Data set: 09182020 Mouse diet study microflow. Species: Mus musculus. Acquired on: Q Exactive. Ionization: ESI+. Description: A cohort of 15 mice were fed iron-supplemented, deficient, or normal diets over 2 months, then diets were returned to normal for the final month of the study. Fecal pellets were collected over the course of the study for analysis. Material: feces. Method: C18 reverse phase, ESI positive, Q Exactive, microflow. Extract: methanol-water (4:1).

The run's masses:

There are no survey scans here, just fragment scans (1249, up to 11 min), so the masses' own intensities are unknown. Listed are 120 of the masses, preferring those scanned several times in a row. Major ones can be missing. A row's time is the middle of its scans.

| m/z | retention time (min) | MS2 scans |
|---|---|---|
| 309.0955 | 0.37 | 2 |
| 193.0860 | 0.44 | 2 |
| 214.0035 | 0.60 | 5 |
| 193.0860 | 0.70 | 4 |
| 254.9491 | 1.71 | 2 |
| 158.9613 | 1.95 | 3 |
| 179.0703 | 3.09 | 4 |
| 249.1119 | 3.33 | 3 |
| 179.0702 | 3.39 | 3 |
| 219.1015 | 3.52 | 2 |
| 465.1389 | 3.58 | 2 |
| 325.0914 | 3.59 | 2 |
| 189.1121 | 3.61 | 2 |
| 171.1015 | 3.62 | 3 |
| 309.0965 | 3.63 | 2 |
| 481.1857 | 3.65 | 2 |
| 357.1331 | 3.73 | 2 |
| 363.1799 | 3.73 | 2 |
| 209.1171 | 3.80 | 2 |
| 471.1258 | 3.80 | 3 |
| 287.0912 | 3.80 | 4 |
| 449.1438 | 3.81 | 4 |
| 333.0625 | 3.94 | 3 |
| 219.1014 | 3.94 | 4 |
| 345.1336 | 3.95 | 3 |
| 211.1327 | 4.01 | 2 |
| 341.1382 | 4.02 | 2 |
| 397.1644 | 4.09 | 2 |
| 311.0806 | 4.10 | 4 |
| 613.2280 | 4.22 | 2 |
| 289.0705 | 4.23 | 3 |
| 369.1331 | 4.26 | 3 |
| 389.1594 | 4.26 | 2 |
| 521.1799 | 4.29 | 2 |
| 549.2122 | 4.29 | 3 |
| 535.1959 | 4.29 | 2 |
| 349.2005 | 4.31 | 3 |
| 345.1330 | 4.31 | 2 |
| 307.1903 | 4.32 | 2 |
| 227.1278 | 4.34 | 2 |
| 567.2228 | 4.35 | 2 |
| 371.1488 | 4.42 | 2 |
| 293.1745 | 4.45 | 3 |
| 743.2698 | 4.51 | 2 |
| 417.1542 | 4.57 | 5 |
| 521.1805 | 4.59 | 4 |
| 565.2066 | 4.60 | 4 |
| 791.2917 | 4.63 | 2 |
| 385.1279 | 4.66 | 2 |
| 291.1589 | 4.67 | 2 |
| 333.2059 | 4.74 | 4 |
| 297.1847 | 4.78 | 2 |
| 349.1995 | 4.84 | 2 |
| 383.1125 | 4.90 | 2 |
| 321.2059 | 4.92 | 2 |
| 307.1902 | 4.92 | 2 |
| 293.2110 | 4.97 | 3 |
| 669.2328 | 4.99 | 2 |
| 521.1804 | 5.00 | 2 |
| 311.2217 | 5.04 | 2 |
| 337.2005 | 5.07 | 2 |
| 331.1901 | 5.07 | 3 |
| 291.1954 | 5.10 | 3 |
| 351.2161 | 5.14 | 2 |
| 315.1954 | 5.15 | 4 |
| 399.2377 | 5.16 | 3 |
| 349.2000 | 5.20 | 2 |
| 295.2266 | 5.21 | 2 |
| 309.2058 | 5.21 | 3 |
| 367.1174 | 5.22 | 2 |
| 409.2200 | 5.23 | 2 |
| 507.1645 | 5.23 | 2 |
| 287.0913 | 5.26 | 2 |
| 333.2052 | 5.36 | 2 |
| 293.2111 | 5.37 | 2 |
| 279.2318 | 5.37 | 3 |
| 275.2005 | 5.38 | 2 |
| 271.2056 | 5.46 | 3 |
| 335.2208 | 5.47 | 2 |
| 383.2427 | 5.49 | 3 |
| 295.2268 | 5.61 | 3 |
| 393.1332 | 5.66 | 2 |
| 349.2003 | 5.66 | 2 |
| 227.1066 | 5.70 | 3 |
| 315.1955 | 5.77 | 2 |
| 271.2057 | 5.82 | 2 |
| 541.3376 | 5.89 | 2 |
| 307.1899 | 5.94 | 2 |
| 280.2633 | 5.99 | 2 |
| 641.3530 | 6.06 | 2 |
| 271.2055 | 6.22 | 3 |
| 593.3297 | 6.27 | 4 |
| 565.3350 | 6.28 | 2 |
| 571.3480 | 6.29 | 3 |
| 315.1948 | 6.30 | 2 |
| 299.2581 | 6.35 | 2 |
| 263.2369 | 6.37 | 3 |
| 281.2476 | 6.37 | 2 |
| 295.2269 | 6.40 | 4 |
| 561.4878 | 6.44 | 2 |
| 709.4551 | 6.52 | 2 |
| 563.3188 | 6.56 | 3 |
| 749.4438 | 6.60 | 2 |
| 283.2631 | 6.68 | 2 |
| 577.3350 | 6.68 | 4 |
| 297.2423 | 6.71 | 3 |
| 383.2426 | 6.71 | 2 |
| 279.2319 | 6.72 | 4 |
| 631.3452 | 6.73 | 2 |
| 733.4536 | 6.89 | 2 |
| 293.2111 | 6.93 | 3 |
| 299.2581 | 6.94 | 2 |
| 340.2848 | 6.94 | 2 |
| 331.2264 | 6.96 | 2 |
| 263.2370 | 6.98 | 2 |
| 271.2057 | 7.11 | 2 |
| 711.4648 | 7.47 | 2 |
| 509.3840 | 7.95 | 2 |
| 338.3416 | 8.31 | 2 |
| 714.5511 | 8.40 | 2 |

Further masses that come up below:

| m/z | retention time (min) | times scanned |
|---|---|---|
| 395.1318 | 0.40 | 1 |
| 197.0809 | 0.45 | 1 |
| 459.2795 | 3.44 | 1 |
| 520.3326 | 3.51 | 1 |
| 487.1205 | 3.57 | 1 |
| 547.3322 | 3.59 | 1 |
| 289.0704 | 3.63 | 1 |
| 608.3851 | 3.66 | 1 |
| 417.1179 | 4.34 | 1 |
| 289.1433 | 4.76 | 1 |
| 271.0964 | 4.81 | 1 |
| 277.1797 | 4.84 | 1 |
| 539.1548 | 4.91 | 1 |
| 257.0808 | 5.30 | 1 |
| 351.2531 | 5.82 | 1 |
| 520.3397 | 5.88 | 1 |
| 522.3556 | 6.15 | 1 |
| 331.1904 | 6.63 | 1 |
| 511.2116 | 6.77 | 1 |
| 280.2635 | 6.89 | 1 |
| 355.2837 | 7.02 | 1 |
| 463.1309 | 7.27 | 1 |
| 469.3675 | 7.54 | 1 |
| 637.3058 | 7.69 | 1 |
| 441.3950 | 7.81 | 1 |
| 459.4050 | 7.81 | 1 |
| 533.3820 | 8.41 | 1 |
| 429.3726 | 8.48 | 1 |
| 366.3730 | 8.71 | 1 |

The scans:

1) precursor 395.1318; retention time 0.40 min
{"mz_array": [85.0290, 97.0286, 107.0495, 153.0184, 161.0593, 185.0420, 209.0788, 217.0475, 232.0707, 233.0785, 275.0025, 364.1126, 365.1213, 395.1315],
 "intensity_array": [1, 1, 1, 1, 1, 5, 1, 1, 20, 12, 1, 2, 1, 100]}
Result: [M+Na]+ of Syringin (C17H24O9); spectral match. COc1cc(C=CCO)cc(OC)c1OC1OC(CO)C(O)C(O)C1O Regioisomers cannot be ruled out by MS2.
Assigned peaks: 395.1315: C17H24NaO9+ precursor; 365.1213: C16H22NaO8+; 364.1126: C16H21NaO8+•; 233.0785: C11H14NaO4+; 232.0707: C11H13NaO4+•; 217.0475: C10H10NaO4+; 185.0420: C6H10NaO5+

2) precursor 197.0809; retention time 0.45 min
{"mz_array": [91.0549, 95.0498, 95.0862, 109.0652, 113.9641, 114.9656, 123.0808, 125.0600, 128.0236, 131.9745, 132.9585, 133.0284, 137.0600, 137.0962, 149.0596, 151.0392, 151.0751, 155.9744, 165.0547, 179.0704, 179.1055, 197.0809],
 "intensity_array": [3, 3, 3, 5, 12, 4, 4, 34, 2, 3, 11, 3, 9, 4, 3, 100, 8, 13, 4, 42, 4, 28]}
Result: [M+H]+ of C10H12O4; best candidate, uncertain: beta-Hydroxypropiovanillone, COc1cc(C(=O)CCO)ccc1O. Confidence 0.56.
Assigned peaks: 197.0809: C10H13O4+ precursor; 179.0704: C10H11O3+; 151.0751: C9H11O2+; 151.0392: C8H7O3+; 137.0600: C8H9O2+; 125.0600: C7H9O2+; 109.0652: C7H9O+
Chance of each structure for C10H12O4 [M+H]+: 0.56 beta-Hydroxypropiovanillone, COc1cc(C(=O)CCO)ccc1O; 0.03 3-hydroxy-1-(3-hydroxy-4-methoxyphenyl)propan-1-one, COc1ccc(C(=O)CCO)cc1O; 0.41 other

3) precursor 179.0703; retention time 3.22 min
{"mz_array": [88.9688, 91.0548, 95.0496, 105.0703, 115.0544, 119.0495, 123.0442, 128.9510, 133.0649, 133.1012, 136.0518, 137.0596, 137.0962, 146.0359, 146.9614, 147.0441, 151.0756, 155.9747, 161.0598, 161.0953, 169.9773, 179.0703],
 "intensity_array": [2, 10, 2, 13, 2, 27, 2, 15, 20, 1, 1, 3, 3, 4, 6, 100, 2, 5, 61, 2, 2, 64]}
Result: Putatively Coniferyl aldehyde (C10H10O3, [M+H]+): COc1cc(C=CC=O)ccc1O Isomers are not excluded.
Assigned peaks: 179.0703: C10H11O3+ precursor; 161.0598: C10H9O2+; 151.0756: C9H11O2+; 147.0441: C9H7O2+ coumaroyl acylium; 133.0649: C9H9O+; 123.0442: C7H7O2+ from *c1ccc(O)c(OC)c1; 119.0495: C8H7O+; 105.0703: C8H9+; 95.0496: C6H7O+; 91.0548: C7H7+ benzyl/tropylium

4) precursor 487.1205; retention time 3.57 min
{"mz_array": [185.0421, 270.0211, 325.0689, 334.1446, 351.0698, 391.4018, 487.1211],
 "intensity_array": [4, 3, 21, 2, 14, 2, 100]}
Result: [M+Na]+ of C22H24O11; a weak lead is COc1cc(OC2OC(CO)C(O)C(O)C2O)c2c(c1)OC(c1ccc(O)cc1)C(O)C2=O or something close to it. Confidence 0.50. Likely class: Flavonoids.
Assigned peaks: 487.1211: C22H24NaO11+ precursor; 351.0698: C14H16NaO9+; 325.0689: C16H14NaO6+; 185.0421: C6H10NaO5+

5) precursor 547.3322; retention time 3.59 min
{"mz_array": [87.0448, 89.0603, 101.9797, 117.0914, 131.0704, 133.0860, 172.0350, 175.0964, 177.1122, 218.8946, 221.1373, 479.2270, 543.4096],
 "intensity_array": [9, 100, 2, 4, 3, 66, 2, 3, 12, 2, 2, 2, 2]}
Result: [M+H]+ of C24H50O13, probably dodecaethylene glycol, OCCOCCOCCOCCOCCOCCOCCOCCOCCOCCOCCOCCO. Confidence 0.84. Likely class: Organooxygen compounds.
Assigned peaks: 177.1122: C8H17O4+ from *CCOCCOCCOCCO; 133.0860: C6H13O3+ from *CCOCCOCCO; 89.0603: C4H9O2+ from *CCOCCO; 87.0448: C4H7O2+
Chance of each structure for C24H50O13 [M+H]+: 0.84 dodecaethylene glycol, OCCOCCOCCOCCOCCOCCOCCOCCOCCOCCOCCOCCO; 0.16 other

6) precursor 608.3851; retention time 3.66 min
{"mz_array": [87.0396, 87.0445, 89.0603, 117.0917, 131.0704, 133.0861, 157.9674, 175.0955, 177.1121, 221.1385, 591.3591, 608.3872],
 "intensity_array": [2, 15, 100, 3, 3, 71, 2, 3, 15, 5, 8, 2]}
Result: C26H54O14, [M+NH4]+: HO-PEG13-OH or an isomer (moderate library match). OCCOCCOCCOCCOCCOCCOCCOCCOCCOCCOCCOCCOCCO.
Assigned peaks: 608.3872: C26H58NO14+ precursor; 221.1385: C10H21O5+; 177.1121: C8H17O4+; 133.0861: C6H13O3+; 117.0917: C6H13O2+; 89.0603: C4H9O2+; 87.0445: C4H7O2+

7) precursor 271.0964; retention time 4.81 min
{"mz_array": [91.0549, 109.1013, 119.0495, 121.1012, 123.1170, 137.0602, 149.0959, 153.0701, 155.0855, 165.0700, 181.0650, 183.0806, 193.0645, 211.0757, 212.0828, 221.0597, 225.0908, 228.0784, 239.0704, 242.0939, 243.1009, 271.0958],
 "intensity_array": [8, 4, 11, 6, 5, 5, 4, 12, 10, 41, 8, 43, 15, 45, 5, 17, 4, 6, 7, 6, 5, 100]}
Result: [M+H]+ of C16H14O4; a weak lead is COc1cc(C=Cc2ccc(O)c(C=O)c2)ccc1O or something close to it. Confidence 0.50. Likely class: Stilbenes.
Assigned peaks: 271.0958: C16H15O4+ precursor; 242.0939: C15H14O3+•; 239.0704: C15H11O3+; 228.0784: C14H12O3+•; 225.0908: C15H13O2+; 221.0597: C15H9O2+; 212.0828: C14H12O2+•; 211.0757: C14H11O2+; 193.0645: C14H9O+; 183.0806: C13H11O+; 181.0650: C13H9O+; 165.0700: C13H9+; 155.0855: C12H11+; 153.0701: C12H9+; 137.0602: C8H9O2+; 119.0495: C8H7O+; 91.0549: C7H7+
Chance of each structure for C16H14O4 [M+H]+: 0.12 COc1cc(C=Cc2ccc(O)c(C=O)c2)ccc1O; 0.05 COc1cc(C=Cc2ccc(O)cc2)cc(C=O)c1O (in silico); 0.83 other

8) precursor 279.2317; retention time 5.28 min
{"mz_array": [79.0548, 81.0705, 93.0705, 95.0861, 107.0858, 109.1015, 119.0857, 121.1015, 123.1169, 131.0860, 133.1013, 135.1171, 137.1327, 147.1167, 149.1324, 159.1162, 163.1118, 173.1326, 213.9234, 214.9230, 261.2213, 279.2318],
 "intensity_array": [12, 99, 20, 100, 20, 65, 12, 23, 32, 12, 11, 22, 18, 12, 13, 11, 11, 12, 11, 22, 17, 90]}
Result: Level 3: C18H30O2 | [M+H]+ | FA 18:3 or isomer. Belongs to fatty acid.
Assigned peaks: 279.2318: C18H31O2+ precursor; 261.2213: C18H29O+; 163.1118: C11H15O+; 149.1324: C11H17+; 147.1167: C11H15+; 137.1327: C10H17+; 135.1171: C10H15+; 133.1013: C10H13+; 131.0860: C10H11+; 123.1169: C9H15+; 121.1015: C9H13+; 119.0857: C9H11+; 109.1015: C8H13+; 107.0858: C8H11+; 95.0861: C7H11+; 93.0705: C7H9+; 81.0705: C6H9+; 79.0548: C6H7+

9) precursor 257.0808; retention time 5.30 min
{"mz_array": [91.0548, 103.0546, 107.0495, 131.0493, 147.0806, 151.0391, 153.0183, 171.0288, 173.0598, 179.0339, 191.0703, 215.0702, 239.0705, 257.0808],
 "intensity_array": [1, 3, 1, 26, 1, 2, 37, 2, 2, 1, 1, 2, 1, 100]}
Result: Neutral formula C15H12O4 ([M+H]+); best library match Pinocembrin, SMILES O=C1CC(c2ccccc2)Oc2cc(O)cc(O)c21.
Assigned peaks: 257.0808: C15H13O4+ precursor; 215.0702: C13H11O3+; 191.0703: C11H11O3+; 179.0339: C9H7O4+ from *C1CC(=O)c2c(O)cc(O)cc2O1; 173.0598: C11H9O2+; 153.0183: C7H5O4+; 151.0391: C8H7O3+; 131.0493: C9H7O+; 107.0495: C7H7O+; 103.0546: C8H7+

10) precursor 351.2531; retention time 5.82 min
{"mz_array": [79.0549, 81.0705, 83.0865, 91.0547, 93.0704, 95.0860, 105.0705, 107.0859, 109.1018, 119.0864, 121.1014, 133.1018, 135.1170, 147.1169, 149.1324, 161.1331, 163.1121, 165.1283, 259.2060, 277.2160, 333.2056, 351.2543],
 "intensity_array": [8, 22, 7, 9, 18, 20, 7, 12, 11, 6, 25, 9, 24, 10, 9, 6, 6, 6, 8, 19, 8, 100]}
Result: A weak lead: MG 18:4, C21H34O4, [M+H]+. Confidence 0.66.
Assigned peaks: 351.2543: C21H35O4+ precursor; 277.2160: C18H29O2+; 259.2060: C18H27O+; 165.1283: C11H17O+; 163.1121: C11H15O+; 161.1331: C12H17+; 149.1324: C11H17+; 147.1169: C11H15+; 135.1170: C10H15+; 133.1018: C10H13+; 121.1014: C9H13+; 119.0864: C9H11+; 109.1018: C8H13+; 107.0859: C8H11+; 105.0705: C8H9+; 95.0860: C7H11+; 93.0704: C7H9+; 91.0547: C7H7+; 83.0865: C6H11+; 81.0705: C6H9+; 79.0549: C6H7+

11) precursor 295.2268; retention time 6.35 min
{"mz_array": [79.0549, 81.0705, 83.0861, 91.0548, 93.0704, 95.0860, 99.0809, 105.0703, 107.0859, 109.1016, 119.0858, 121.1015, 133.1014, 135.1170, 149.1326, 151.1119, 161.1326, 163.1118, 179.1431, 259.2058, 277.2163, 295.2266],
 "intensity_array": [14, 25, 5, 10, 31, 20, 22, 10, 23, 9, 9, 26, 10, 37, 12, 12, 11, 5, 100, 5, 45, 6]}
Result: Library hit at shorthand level: FA 18:3;O | C18H30O3 | [M+H]+. The places of the oxygens and of any double bond are not determined. Compound class: fatty acid.
Assigned peaks: 295.2266: C18H31O3+ precursor; 277.2163: C18H29O2+; 259.2058: C18H27O+; 179.1431: C12H19O+; 163.1118: C11H15O+; 161.1326: C12H17+; 151.1119: C10H15O+; 149.1326: C11H17+; 135.1170: C10H15+; 133.1014: C10H13+; 121.1015: C9H13+; 119.0858: C9H11+; 109.1016: C8H13+; 107.0859: C8H11+; 105.0703: C8H9+; 99.0809: C6H11O+; 95.0860: C7H11+; 93.0704: C7H9+; 91.0548: C7H7+; 83.0861: C6H11+; 81.0705: C6H9+; 79.0549: C6H7+

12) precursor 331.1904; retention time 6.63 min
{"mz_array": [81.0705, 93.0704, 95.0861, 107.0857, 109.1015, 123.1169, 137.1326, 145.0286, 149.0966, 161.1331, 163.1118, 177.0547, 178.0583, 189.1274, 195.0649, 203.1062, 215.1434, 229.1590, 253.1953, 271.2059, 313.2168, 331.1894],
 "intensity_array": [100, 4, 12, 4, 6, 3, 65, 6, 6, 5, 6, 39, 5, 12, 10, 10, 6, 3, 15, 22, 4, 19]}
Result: [M+H]+ of C20H26O4; probably COc1cc(C=CC(=O)OC2CC3CCC2(C)C3(C)C)ccc1O or a near isomer. Confidence 0.76.
Assigned peaks: 331.1894: C20H27O4+ precursor; 253.1953: C19H25+; 215.1434: C15H19O+; 203.1062: C13H15O2+; 195.0649: C10H11O4+; 189.1274: C13H17O+; 177.0547: C10H9O3+; 163.1118: C11H15O+; 161.1331: C12H17+; 149.0966: C10H13O+; 145.0286: C9H5O2+; 137.1326: C10H17+; 109.1015: C8H13+; 107.0857: C8H11+; 95.0861: C7H11+; 93.0704: C7H9+; 81.0705: C6H9+

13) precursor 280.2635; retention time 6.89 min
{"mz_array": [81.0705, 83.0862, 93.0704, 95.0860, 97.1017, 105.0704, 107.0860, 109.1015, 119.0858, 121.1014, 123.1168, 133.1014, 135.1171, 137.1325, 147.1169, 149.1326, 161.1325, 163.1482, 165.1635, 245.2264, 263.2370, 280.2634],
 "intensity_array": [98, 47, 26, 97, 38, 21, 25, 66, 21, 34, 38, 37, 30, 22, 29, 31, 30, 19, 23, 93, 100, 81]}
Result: Likely the lipid FA 18:2 amide (C18H33NO, [M+H]+). Confidence 0.79.
Assigned peaks: 280.2634: C18H34NO+ precursor; 263.2370: C18H31O+; 245.2264: C18H29+; 165.1635: C12H21+; 163.1482: C12H19+; 149.1326: C11H17+; 147.1169: C11H15+; 137.1325: C10H17+; 135.1171: C10H15+; 133.1014: C10H13+; 123.1168: C9H15+; 121.1014: C9H13+; 119.0858: C9H11+; 109.1015: C8H13+; 107.0860: C8H11+; 105.0704: C8H9+; 97.1017: C7H13+; 95.0860: C7H11+; 93.0704: C7H9+; 83.0862: C6H11+; 81.0705: C6H9+

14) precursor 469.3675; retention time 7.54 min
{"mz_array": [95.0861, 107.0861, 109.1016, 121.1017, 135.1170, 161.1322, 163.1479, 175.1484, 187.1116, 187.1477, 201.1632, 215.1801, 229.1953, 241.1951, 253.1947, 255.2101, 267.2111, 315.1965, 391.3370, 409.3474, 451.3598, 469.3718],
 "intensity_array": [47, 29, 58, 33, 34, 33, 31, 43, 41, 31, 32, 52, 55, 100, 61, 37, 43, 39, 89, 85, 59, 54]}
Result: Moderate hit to methyl betulonate, CC12CCC3(C(=O)OC)CCC(C(=C)C)C3C1CCC1C3(C)CCC(=O)C(C)(C)C3CCC12C; C31H48O3 as [M+H]+. The formula is firmer than the structure. Class: Lipids and lipid-like molecules > Prenol lipids.
Assigned peaks: 469.3718: C31H49O3+ precursor; 409.3474: C29H45O+; 391.3370: C29H43+; 241.1951: C18H25+; 229.1953: C17H25+; 215.1801: C16H23+; 201.1632: C15H21+; 187.1477: C14H19+; 175.1484: C13H19+; 163.1479: C12H19+; 161.1322: C12H17+; 135.1170: C10H15+; 121.1017: C9H13+; 109.1016: C8H13+; 107.0861: C8H11+; 95.0861: C7H11+

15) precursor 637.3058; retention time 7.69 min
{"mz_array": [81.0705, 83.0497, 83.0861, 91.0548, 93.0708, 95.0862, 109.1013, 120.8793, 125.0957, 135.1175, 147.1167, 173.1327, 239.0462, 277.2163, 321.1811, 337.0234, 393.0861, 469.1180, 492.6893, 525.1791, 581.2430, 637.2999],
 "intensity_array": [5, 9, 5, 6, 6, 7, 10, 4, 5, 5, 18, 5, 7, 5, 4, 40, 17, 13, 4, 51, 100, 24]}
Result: [M+H]+ of C33H50O8P2; best candidate, uncertain: CC(C)(C)c1ccc(OP2(=O)OCC3(CO2)COP(=O)(Oc2ccc(C(C)(C)C)cc2C(C)(C)C)OC3)c(C(C)(C)C)c1. Confidence 0.63.
Assigned peaks: 637.2999: C33H51O8P2+ precursor; 581.2430: C29H43O8P2+; 469.1180: C21H27O8P2+; 393.0861: C15H23O8P2+; 337.0234: C11H15O8P2+; 277.2163: C18H29O2+; 173.1327: C13H17+; 147.1167: C11H15+; 135.1175: C10H15+; 125.0957: C8H13O+; 109.1013: C8H13+; 95.0862: C7H11+; 93.0708: C7H9+; 91.0548: C7H7+; 83.0861: C6H11+; 83.0497: C5H7O+; 81.0705: C6H9+
Chance of each structure for C33H50O8P2 [M+H]+: 0.63 CC(C)(C)c1ccc(OP2(=O)OCC3(CO2)COP(=O)(Oc2ccc(C(C)(C)C)cc2C(C)(C)C)OC3)c(C(C)(C)C)c1; 0.37 other

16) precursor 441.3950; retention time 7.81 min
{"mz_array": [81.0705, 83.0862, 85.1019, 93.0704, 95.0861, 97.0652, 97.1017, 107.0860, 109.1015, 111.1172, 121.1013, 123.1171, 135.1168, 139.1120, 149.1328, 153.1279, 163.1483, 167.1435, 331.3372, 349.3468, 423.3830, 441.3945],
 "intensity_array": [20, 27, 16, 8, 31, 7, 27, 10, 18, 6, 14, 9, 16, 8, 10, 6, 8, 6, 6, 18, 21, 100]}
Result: A weak lead: MG 24:1, C27H52O4, [M+H]+. Confidence 0.59.
Assigned peaks: 441.3945: C27H53O4+ precursor; 423.3830: C27H51O3+; 349.3468: C24H45O+; 331.3372: C24H43+; 167.1435: C11H19O+; 163.1483: C12H19+; 153.1279: C10H17O+; 149.1328: C11H17+; 139.1120: C9H15O+; 135.1168: C10H15+; 123.1171: C9H15+; 121.1013: C9H13+; 111.1172: C8H15+; 109.1015: C8H13+; 107.0860: C8H11+; 97.1017: C7H13+; 97.0652: C6H9O+; 95.0861: C7H11+; 93.0704: C7H9+; 85.1019: C6H13+; 83.0862: C6H11+; 81.0705: C6H9+

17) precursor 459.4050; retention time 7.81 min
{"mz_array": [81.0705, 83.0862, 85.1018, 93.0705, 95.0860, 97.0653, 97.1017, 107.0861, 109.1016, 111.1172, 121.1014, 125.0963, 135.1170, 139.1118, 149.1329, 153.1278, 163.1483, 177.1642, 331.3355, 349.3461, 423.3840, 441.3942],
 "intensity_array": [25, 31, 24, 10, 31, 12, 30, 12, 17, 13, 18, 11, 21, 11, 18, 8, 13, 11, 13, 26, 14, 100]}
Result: A weak lead: MG 24:0;O, C27H54O5, [M+H]+. Confidence 0.65.
Assigned peaks: 441.3942: C27H53O4+; 423.3840: C27H51O3+; 177.1642: C13H21+; 163.1483: C12H19+; 153.1278: C10H17O+; 149.1329: C11H17+; 139.1118: C9H15O+; 135.1170: C10H15+; 125.0963: C8H13O+; 121.1014: C9H13+; 111.1172: C8H15+; 109.1016: C8H13+; 107.0861: C8H11+; 97.1017: C7H13+; 97.0653: C6H9O+; 95.0860: C7H11+; 93.0705: C7H9+; 85.1018: C6H13+; 83.0862: C6H11+; 81.0705: C6H9+

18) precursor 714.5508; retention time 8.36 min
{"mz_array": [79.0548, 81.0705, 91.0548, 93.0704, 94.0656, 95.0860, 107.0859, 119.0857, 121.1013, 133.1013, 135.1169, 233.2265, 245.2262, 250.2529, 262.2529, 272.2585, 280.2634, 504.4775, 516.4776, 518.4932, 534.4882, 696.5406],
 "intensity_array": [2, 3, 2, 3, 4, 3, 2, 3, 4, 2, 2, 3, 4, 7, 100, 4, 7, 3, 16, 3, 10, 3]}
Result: A weak lead: HexCer 34:2;O3, C40H75NO9, [M+H]+. Confidence 0.63.
Assigned peaks: 534.4882: C34H64NO3+; 516.4776: C34H62NO2+; 280.2634: C18H34NO+; 262.2529: C18H32N+; 250.2529: C17H32N+; 245.2262: C18H29+

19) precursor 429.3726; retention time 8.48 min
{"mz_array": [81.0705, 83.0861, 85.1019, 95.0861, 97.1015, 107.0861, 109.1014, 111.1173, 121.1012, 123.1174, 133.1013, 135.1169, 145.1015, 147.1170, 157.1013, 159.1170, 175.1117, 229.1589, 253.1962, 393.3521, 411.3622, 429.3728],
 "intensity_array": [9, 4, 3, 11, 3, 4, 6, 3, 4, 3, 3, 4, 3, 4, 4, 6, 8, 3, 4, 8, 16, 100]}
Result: [M+H]+ of C29H48O2; a weak lead is CCC(CCC(C)C1CCC2C3C(=O)C=C4CC(O)CCC4(C)C3CCC12C)C(C)C or something close to it. Confidence 0.50. Likely class: Steroids and steroid derivatives.
Assigned peaks: 429.3728: C29H49O2+ precursor; 411.3622: C29H47O+; 393.3521: C29H45+; 229.1589: C16H21O+; 175.1117: C12H15O+; 159.1170: C12H15+; 157.1013: C12H13+; 147.1170: C11H15+; 145.1015: C11H13+; 135.1169: C10H15+; 133.1013: C10H13+; 123.1174: C9H15+; 121.1012: C9H13+; 111.1173: C8H15+; 109.1014: C8H13+; 107.0861: C8H11+; 97.1015: C7H13+; 95.0861: C7H11+; 85.1019: C6H13+; 83.0861: C6H11+; 81.0705: C6H9+
Chance of each structure for C29H48O2 [M+H]+: 0.24 CCC(CCC(C)C1CCC2C3C(=O)C=C4CC(O)CCC4(C)C3CCC12C)C(C)C; 0.10 6alpha-hydroxystigmast-4-en-3-one, CCC(CCC(C)C1CCC2C3CC(O)C4=CC(=O)CCC4(C)C3CCC12C)C(C)C; 0.05 CCC(CCC(C)C1CCC2C3C(C=O)=C4CC(O)CCC4(C)C3CCC12C)C(C)C; 0.61 other

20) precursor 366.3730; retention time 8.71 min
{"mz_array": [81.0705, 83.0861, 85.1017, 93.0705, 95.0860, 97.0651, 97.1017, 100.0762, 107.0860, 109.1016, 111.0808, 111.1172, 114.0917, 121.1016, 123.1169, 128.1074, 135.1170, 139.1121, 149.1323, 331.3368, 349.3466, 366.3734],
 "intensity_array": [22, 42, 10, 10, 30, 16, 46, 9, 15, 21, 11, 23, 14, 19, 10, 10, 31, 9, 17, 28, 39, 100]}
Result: A weak lead: FA 24:1 amide, C24H47NO, [M+H]+. Confidence 0.53.
Assigned peaks: 366.3734: C24H48NO+ precursor; 349.3466: C24H45O+; 331.3368: C24H43+; 149.1323: C11H17+; 139.1121: C9H15O+; 135.1170: C10H15+; 128.1074: C7H14NO+; 123.1169: C9H15+; 121.1016: C9H13+; 114.0917: C6H12NO+; 111.1172: C8H15+; 111.0808: C7H11O+; 109.1016: C8H13+; 107.0860: C8H11+; 100.0762: C5H10NO+; 97.1017: C7H13+; 97.0651: C6H9O+; 95.0860: C7H11+; 93.0705: C7H9+; 85.1017: C6H13+; 83.0861: C6H11+; 81.0705: C6H9+

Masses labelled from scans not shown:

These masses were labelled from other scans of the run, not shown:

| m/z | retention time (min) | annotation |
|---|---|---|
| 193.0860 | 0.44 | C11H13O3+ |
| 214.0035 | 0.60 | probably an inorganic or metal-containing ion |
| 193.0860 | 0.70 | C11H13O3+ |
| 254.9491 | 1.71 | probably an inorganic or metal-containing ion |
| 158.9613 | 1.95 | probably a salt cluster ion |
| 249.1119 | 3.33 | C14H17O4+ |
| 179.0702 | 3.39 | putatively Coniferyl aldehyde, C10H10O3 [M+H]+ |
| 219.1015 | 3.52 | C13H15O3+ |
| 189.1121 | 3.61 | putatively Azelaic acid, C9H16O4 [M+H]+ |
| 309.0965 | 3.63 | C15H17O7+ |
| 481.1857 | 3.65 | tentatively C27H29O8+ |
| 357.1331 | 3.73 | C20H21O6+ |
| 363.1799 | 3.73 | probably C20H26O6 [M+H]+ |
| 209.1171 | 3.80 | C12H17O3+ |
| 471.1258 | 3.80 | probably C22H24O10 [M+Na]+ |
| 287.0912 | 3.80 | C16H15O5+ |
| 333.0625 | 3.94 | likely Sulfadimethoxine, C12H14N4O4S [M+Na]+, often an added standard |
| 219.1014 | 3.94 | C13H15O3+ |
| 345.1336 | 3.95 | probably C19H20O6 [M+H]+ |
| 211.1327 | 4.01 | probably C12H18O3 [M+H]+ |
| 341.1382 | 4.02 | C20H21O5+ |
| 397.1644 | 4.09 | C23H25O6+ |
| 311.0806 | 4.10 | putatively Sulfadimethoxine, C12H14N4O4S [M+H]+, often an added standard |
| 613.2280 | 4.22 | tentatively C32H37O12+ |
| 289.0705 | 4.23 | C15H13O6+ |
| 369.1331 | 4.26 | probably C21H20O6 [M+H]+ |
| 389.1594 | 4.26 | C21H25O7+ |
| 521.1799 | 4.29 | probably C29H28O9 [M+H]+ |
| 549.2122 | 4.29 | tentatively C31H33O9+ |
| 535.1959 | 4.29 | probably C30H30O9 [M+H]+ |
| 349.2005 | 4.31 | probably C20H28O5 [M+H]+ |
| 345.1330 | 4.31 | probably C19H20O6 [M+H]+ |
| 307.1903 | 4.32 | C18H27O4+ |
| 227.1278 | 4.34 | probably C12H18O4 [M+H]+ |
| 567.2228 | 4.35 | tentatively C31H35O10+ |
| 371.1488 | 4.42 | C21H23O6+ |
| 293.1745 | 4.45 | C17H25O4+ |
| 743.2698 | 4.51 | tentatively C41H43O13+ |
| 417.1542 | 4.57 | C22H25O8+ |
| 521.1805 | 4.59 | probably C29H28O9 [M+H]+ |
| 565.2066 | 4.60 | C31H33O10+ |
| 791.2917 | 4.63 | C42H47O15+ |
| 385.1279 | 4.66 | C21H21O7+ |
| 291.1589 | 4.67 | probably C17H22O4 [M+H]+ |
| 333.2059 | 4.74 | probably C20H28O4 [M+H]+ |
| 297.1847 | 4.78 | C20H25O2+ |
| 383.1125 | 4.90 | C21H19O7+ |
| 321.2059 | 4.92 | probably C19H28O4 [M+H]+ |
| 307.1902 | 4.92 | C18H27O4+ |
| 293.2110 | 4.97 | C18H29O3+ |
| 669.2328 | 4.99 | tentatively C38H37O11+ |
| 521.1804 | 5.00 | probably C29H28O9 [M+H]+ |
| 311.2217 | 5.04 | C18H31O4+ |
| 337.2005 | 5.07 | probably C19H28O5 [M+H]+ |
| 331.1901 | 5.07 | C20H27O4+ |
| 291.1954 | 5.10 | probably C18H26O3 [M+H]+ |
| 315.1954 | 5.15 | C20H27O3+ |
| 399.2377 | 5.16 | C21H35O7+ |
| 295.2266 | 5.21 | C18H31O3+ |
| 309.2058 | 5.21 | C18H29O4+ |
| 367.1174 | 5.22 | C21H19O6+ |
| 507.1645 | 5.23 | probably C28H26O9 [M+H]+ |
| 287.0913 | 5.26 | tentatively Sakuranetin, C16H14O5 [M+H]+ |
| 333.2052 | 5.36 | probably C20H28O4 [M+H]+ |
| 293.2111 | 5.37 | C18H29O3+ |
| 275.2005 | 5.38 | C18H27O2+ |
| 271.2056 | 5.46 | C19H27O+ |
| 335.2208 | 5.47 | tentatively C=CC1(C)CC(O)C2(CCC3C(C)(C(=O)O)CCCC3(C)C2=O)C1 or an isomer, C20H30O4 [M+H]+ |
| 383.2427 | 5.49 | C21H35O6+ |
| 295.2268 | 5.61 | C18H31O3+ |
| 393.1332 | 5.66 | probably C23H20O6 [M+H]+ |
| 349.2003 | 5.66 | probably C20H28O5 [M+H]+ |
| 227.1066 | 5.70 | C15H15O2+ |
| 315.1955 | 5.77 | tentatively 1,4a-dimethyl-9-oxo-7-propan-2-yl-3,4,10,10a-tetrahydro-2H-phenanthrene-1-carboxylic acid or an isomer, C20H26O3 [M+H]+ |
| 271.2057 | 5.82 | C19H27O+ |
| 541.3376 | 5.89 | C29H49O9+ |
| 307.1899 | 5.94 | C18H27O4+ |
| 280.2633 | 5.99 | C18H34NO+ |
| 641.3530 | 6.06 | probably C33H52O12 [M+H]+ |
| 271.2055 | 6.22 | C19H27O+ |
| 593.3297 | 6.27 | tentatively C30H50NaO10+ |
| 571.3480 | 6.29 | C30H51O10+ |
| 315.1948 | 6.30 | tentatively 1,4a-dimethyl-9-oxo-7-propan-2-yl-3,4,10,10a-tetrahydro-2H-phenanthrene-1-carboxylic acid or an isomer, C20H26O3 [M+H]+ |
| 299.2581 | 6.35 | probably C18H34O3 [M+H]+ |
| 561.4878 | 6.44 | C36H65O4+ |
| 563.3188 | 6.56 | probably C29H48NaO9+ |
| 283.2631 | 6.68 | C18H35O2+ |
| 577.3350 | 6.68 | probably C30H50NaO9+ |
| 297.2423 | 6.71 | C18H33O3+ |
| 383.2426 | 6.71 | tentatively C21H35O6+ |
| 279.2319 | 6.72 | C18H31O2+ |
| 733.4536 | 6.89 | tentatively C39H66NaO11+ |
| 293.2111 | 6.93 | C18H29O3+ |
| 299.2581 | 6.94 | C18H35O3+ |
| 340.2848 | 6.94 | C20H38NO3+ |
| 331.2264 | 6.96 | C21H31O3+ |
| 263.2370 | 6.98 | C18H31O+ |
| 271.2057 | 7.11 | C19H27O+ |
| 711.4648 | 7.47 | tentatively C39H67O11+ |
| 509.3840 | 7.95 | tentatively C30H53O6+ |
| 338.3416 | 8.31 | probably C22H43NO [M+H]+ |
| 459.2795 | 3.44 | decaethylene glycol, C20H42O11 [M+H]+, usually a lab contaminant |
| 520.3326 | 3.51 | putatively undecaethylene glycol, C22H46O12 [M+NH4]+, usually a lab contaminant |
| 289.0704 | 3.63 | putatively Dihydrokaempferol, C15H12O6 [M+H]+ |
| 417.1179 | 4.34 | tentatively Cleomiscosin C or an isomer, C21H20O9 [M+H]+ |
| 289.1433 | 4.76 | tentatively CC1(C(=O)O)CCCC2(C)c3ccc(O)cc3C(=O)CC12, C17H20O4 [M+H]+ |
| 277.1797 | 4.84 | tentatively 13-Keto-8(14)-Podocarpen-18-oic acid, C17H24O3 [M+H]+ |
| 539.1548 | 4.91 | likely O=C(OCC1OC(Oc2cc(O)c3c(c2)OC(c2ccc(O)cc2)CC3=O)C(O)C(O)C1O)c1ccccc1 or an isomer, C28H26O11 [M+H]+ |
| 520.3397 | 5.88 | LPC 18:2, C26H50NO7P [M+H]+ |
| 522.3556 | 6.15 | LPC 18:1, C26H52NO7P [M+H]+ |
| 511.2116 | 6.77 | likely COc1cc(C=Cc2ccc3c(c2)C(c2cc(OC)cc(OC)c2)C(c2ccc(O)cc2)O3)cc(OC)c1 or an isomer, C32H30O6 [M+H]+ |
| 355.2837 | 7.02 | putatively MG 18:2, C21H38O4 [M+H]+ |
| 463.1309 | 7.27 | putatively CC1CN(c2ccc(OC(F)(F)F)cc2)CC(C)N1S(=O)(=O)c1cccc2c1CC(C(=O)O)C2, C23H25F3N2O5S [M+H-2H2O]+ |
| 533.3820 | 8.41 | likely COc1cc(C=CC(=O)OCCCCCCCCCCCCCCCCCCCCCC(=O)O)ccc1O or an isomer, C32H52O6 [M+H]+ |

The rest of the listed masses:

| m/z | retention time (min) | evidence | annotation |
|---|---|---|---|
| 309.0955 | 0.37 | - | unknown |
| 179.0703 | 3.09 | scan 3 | putatively Coniferyl aldehyde, C10H10O3 [M+H]+ |
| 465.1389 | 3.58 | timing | probably [M+H]+ of the molecule that gives 487.1205 (C22H24O11) |
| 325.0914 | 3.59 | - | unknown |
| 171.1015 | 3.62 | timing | probably [M+H-H2O]+ of the molecule that gives 189.1121 (putatively Azelaic acid) |
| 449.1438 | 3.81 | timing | probably [M+H]+ of the molecule that gives 471.1258 (C22H24O10) |
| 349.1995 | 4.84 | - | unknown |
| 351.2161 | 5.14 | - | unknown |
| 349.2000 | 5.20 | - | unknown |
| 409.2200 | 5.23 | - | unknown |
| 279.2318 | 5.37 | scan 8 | tentatively FA 18:3 or an isomer, C18H30O2 [M+H]+ |
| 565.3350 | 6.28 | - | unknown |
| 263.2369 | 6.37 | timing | probably [M+H-2H2O]+ of the molecule that gives 299.2581 (C18H34O3) |
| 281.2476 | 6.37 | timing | probably [M+H-H2O]+ of the molecule that gives 299.2581 (C18H34O3) |
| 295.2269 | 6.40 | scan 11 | putatively FA 18:3;O, C18H30O3 [M+H]+ |
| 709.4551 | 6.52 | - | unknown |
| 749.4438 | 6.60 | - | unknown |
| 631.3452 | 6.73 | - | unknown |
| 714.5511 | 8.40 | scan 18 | tentatively HexCer 34:2;O3, C40H75NO9 [M+H]+ |
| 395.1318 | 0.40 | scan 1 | putatively Syringin or an isomer, C17H24O9 [M+Na]+ |
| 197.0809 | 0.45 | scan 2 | tentatively beta-Hydroxypropiovanillone, C10H12O4 [M+H]+ |
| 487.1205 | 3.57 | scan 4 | tentatively COc1cc(OC2OC(CO)C(O)C(O)C2O)c2c(c1)OC(c1ccc(O)cc1)C(O)C2=O or an isomer, C22H24O11 [M+Na]+ |
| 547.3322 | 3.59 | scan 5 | likely dodecaethylene glycol, C24H50O13 [M+H]+, usually a lab contaminant |
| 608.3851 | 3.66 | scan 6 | tentatively HO-PEG13-OH or an isomer, C26H54O14 [M+NH4]+, usually a lab contaminant |
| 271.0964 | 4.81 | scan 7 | tentatively COc1cc(C=Cc2ccc(O)c(C=O)c2)ccc1O or an isomer, C16H14O4 [M+H]+ |
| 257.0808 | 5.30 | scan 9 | putatively Pinocembrin, C15H12O4 [M+H]+ |
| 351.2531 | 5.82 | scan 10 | tentatively MG 18:4, C21H34O4 [M+H]+ |
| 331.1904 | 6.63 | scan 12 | likely COc1cc(C=CC(=O)OC2CC3CCC2(C)C3(C)C)ccc1O or an isomer, C20H26O4 [M+H]+ |
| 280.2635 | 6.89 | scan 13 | likely FA 18:2 amide, C18H33NO [M+H]+ |
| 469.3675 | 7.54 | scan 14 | tentatively methyl betulonate or an isomer, C31H48O3 [M+H]+ |
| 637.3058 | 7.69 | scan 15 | tentatively CC(C)(C)c1ccc(OP2(=O)OCC3(CO2)COP(=O)(Oc2ccc(C(C)(C)C)cc2C(C)(C)C)OC3)c(C(C)(C)C)c1, C33H50O8P2 [M+H]+, usually a lab contaminant |
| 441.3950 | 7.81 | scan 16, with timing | tentatively MG 24:1, C27H52O4 [M+H]+, though it may just be [M+H-H2O]+ of the molecule that gives 459.4050 (tentatively MG 24:0;O) |
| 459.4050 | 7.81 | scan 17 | tentatively MG 24:0;O, C27H54O5 [M+H]+ |
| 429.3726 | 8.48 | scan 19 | tentatively CCC(CCC(C)C1CCC2C3C(=O)C=C4CC(O)CCC4(C)C3CCC12C)C(C)C or an isomer, C29H48O2 [M+H]+ |
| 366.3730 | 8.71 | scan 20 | tentatively FA 24:1 amide, C24H47NO [M+H]+, usually a lab contaminant |

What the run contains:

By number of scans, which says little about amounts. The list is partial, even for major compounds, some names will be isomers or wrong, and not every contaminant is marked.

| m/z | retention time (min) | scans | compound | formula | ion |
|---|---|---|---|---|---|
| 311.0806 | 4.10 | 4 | putatively Sulfadimethoxine, often an added standard | C12H14N4O4S | [M+H]+ |
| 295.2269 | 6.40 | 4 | putatively FA 18:3;O | C18H30O3 | [M+H]+ |
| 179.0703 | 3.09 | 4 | putatively Coniferyl aldehyde | C10H10O3 | [M+H]+ |
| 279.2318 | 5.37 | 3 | tentatively FA 18:3 or an isomer | C18H30O2 | [M+H]+ |
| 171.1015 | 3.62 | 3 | putatively Azelaic acid | C9H16O4 | probably [M+H-H2O]+ |
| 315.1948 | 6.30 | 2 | tentatively 1,4a-dimethyl-9-oxo-7-propan-2-yl-3,4,10,10a-tetrahydro-2H-phenanthrene-1-carboxylic acid or an isomer | C20H26O3 | [M+H]+ |
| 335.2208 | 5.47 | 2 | tentatively C=CC1(C)CC(O)C2(CCC3C(C)(C(=O)O)CCCC3(C)C2=O)C1 or an isomer | C20H30O4 | [M+H]+ |
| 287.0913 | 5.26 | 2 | tentatively Sakuranetin | C16H14O5 | [M+H]+ |
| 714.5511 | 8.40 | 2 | tentatively HexCer 34:2;O3 | C40H75NO9 | [M+H]+ |
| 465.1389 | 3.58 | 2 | tentatively COc1cc(OC2OC(CO)C(O)C(O)C2O)c2c(c1)OC(c1ccc(O)cc1)C(O)C2=O or an isomer | C22H24O11 | probably [M+H]+ |
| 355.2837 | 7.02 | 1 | putatively MG 18:2 | C21H38O4 | [M+H]+ |
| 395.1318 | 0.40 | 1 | putatively Syringin or an isomer | C17H24O9 | [M+Na]+ |
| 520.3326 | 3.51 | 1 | putatively undecaethylene glycol, usually a lab contaminant | C22H46O12 | [M+NH4]+ |
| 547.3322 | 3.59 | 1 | likely dodecaethylene glycol, usually a lab contaminant | C24H50O13 | [M+H]+ |
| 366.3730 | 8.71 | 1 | tentatively FA 24:1 amide, usually a lab contaminant | C24H47NO | [M+H]+ |
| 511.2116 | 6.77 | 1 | likely COc1cc(C=Cc2ccc3c(c2)C(c2cc(OC)cc(OC)c2)C(c2ccc(O)cc2)O3)cc(OC)c1 or an isomer | C32H30O6 | [M+H]+ |
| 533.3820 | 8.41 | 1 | likely COc1cc(C=CC(=O)OCCCCCCCCCCCCCCCCCCCCCC(=O)O)ccc1O or an isomer | C32H52O6 | [M+H]+ |
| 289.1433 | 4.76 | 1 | tentatively CC1(C(=O)O)CCCC2(C)c3ccc(O)cc3C(=O)CC12 | C17H20O4 | [M+H]+ |
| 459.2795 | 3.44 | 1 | decaethylene glycol, usually a lab contaminant | C20H42O11 | [M+H]+ |
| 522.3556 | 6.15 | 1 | LPC 18:1 | C26H52NO7P | [M+H]+ |
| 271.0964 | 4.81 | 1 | tentatively COc1cc(C=Cc2ccc(O)c(C=O)c2)ccc1O or an isomer | C16H14O4 | [M+H]+ |
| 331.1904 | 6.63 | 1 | likely COc1cc(C=CC(=O)OC2CC3CCC2(C)C3(C)C)ccc1O or an isomer | C20H26O4 | [M+H]+ |
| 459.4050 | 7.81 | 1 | tentatively MG 24:0;O | C27H54O5 | [M+H]+ |
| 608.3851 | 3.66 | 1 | tentatively HO-PEG13-OH or an isomer, usually a lab contaminant | C26H54O14 | [M+NH4]+ |
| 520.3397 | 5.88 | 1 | LPC 18:2 | C26H50NO7P | [M+H]+ |
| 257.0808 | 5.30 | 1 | putatively Pinocembrin | C15H12O4 | [M+H]+ |
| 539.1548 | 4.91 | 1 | likely O=C(OCC1OC(Oc2cc(O)c3c(c2)OC(c2ccc(O)cc2)CC3=O)C(O)C(O)C1O)c1ccccc1 or an isomer | C28H26O11 | [M+H]+ |
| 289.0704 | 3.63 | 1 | putatively Dihydrokaempferol | C15H12O6 | [M+H]+ |
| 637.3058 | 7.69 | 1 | tentatively CC(C)(C)c1ccc(OP2(=O)OCC3(CO2)COP(=O)(Oc2ccc(C(C)(C)C)cc2C(C)(C)C)OC3)c(C(C)(C)C)c1, usually a lab contaminant | C33H50O8P2 | [M+H]+ |
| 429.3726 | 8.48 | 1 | tentatively CCC(CCC(C)C1CCC2C3C(=O)C=C4CC(O)CCC4(C)C3CCC12C)C(C)C or an isomer | C29H48O2 | [M+H]+ |
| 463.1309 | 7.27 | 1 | putatively CC1CN(c2ccc(OC(F)(F)F)cc2)CC(C)N1S(=O)(=O)c1cccc2c1CC(C(=O)O)C2 | C23H25F3N2O5S | [M+H-2H2O]+ |
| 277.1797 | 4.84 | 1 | tentatively 13-Keto-8(14)-Podocarpen-18-oic acid | C17H24O3 | [M+H]+ |
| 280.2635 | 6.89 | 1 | likely FA 18:2 amide | C18H33NO | [M+H]+ |
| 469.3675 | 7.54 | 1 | tentatively methyl betulonate or an isomer | C31H48O3 | [M+H]+ |
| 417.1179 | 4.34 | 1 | tentatively Cleomiscosin C or an isomer | C21H20O9 | [M+H]+ |
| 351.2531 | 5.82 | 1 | tentatively MG 18:4 | C21H34O4 | [M+H]+ |
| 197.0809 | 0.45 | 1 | tentatively beta-Hydroxypropiovanillone | C10H12O4 | [M+H]+ |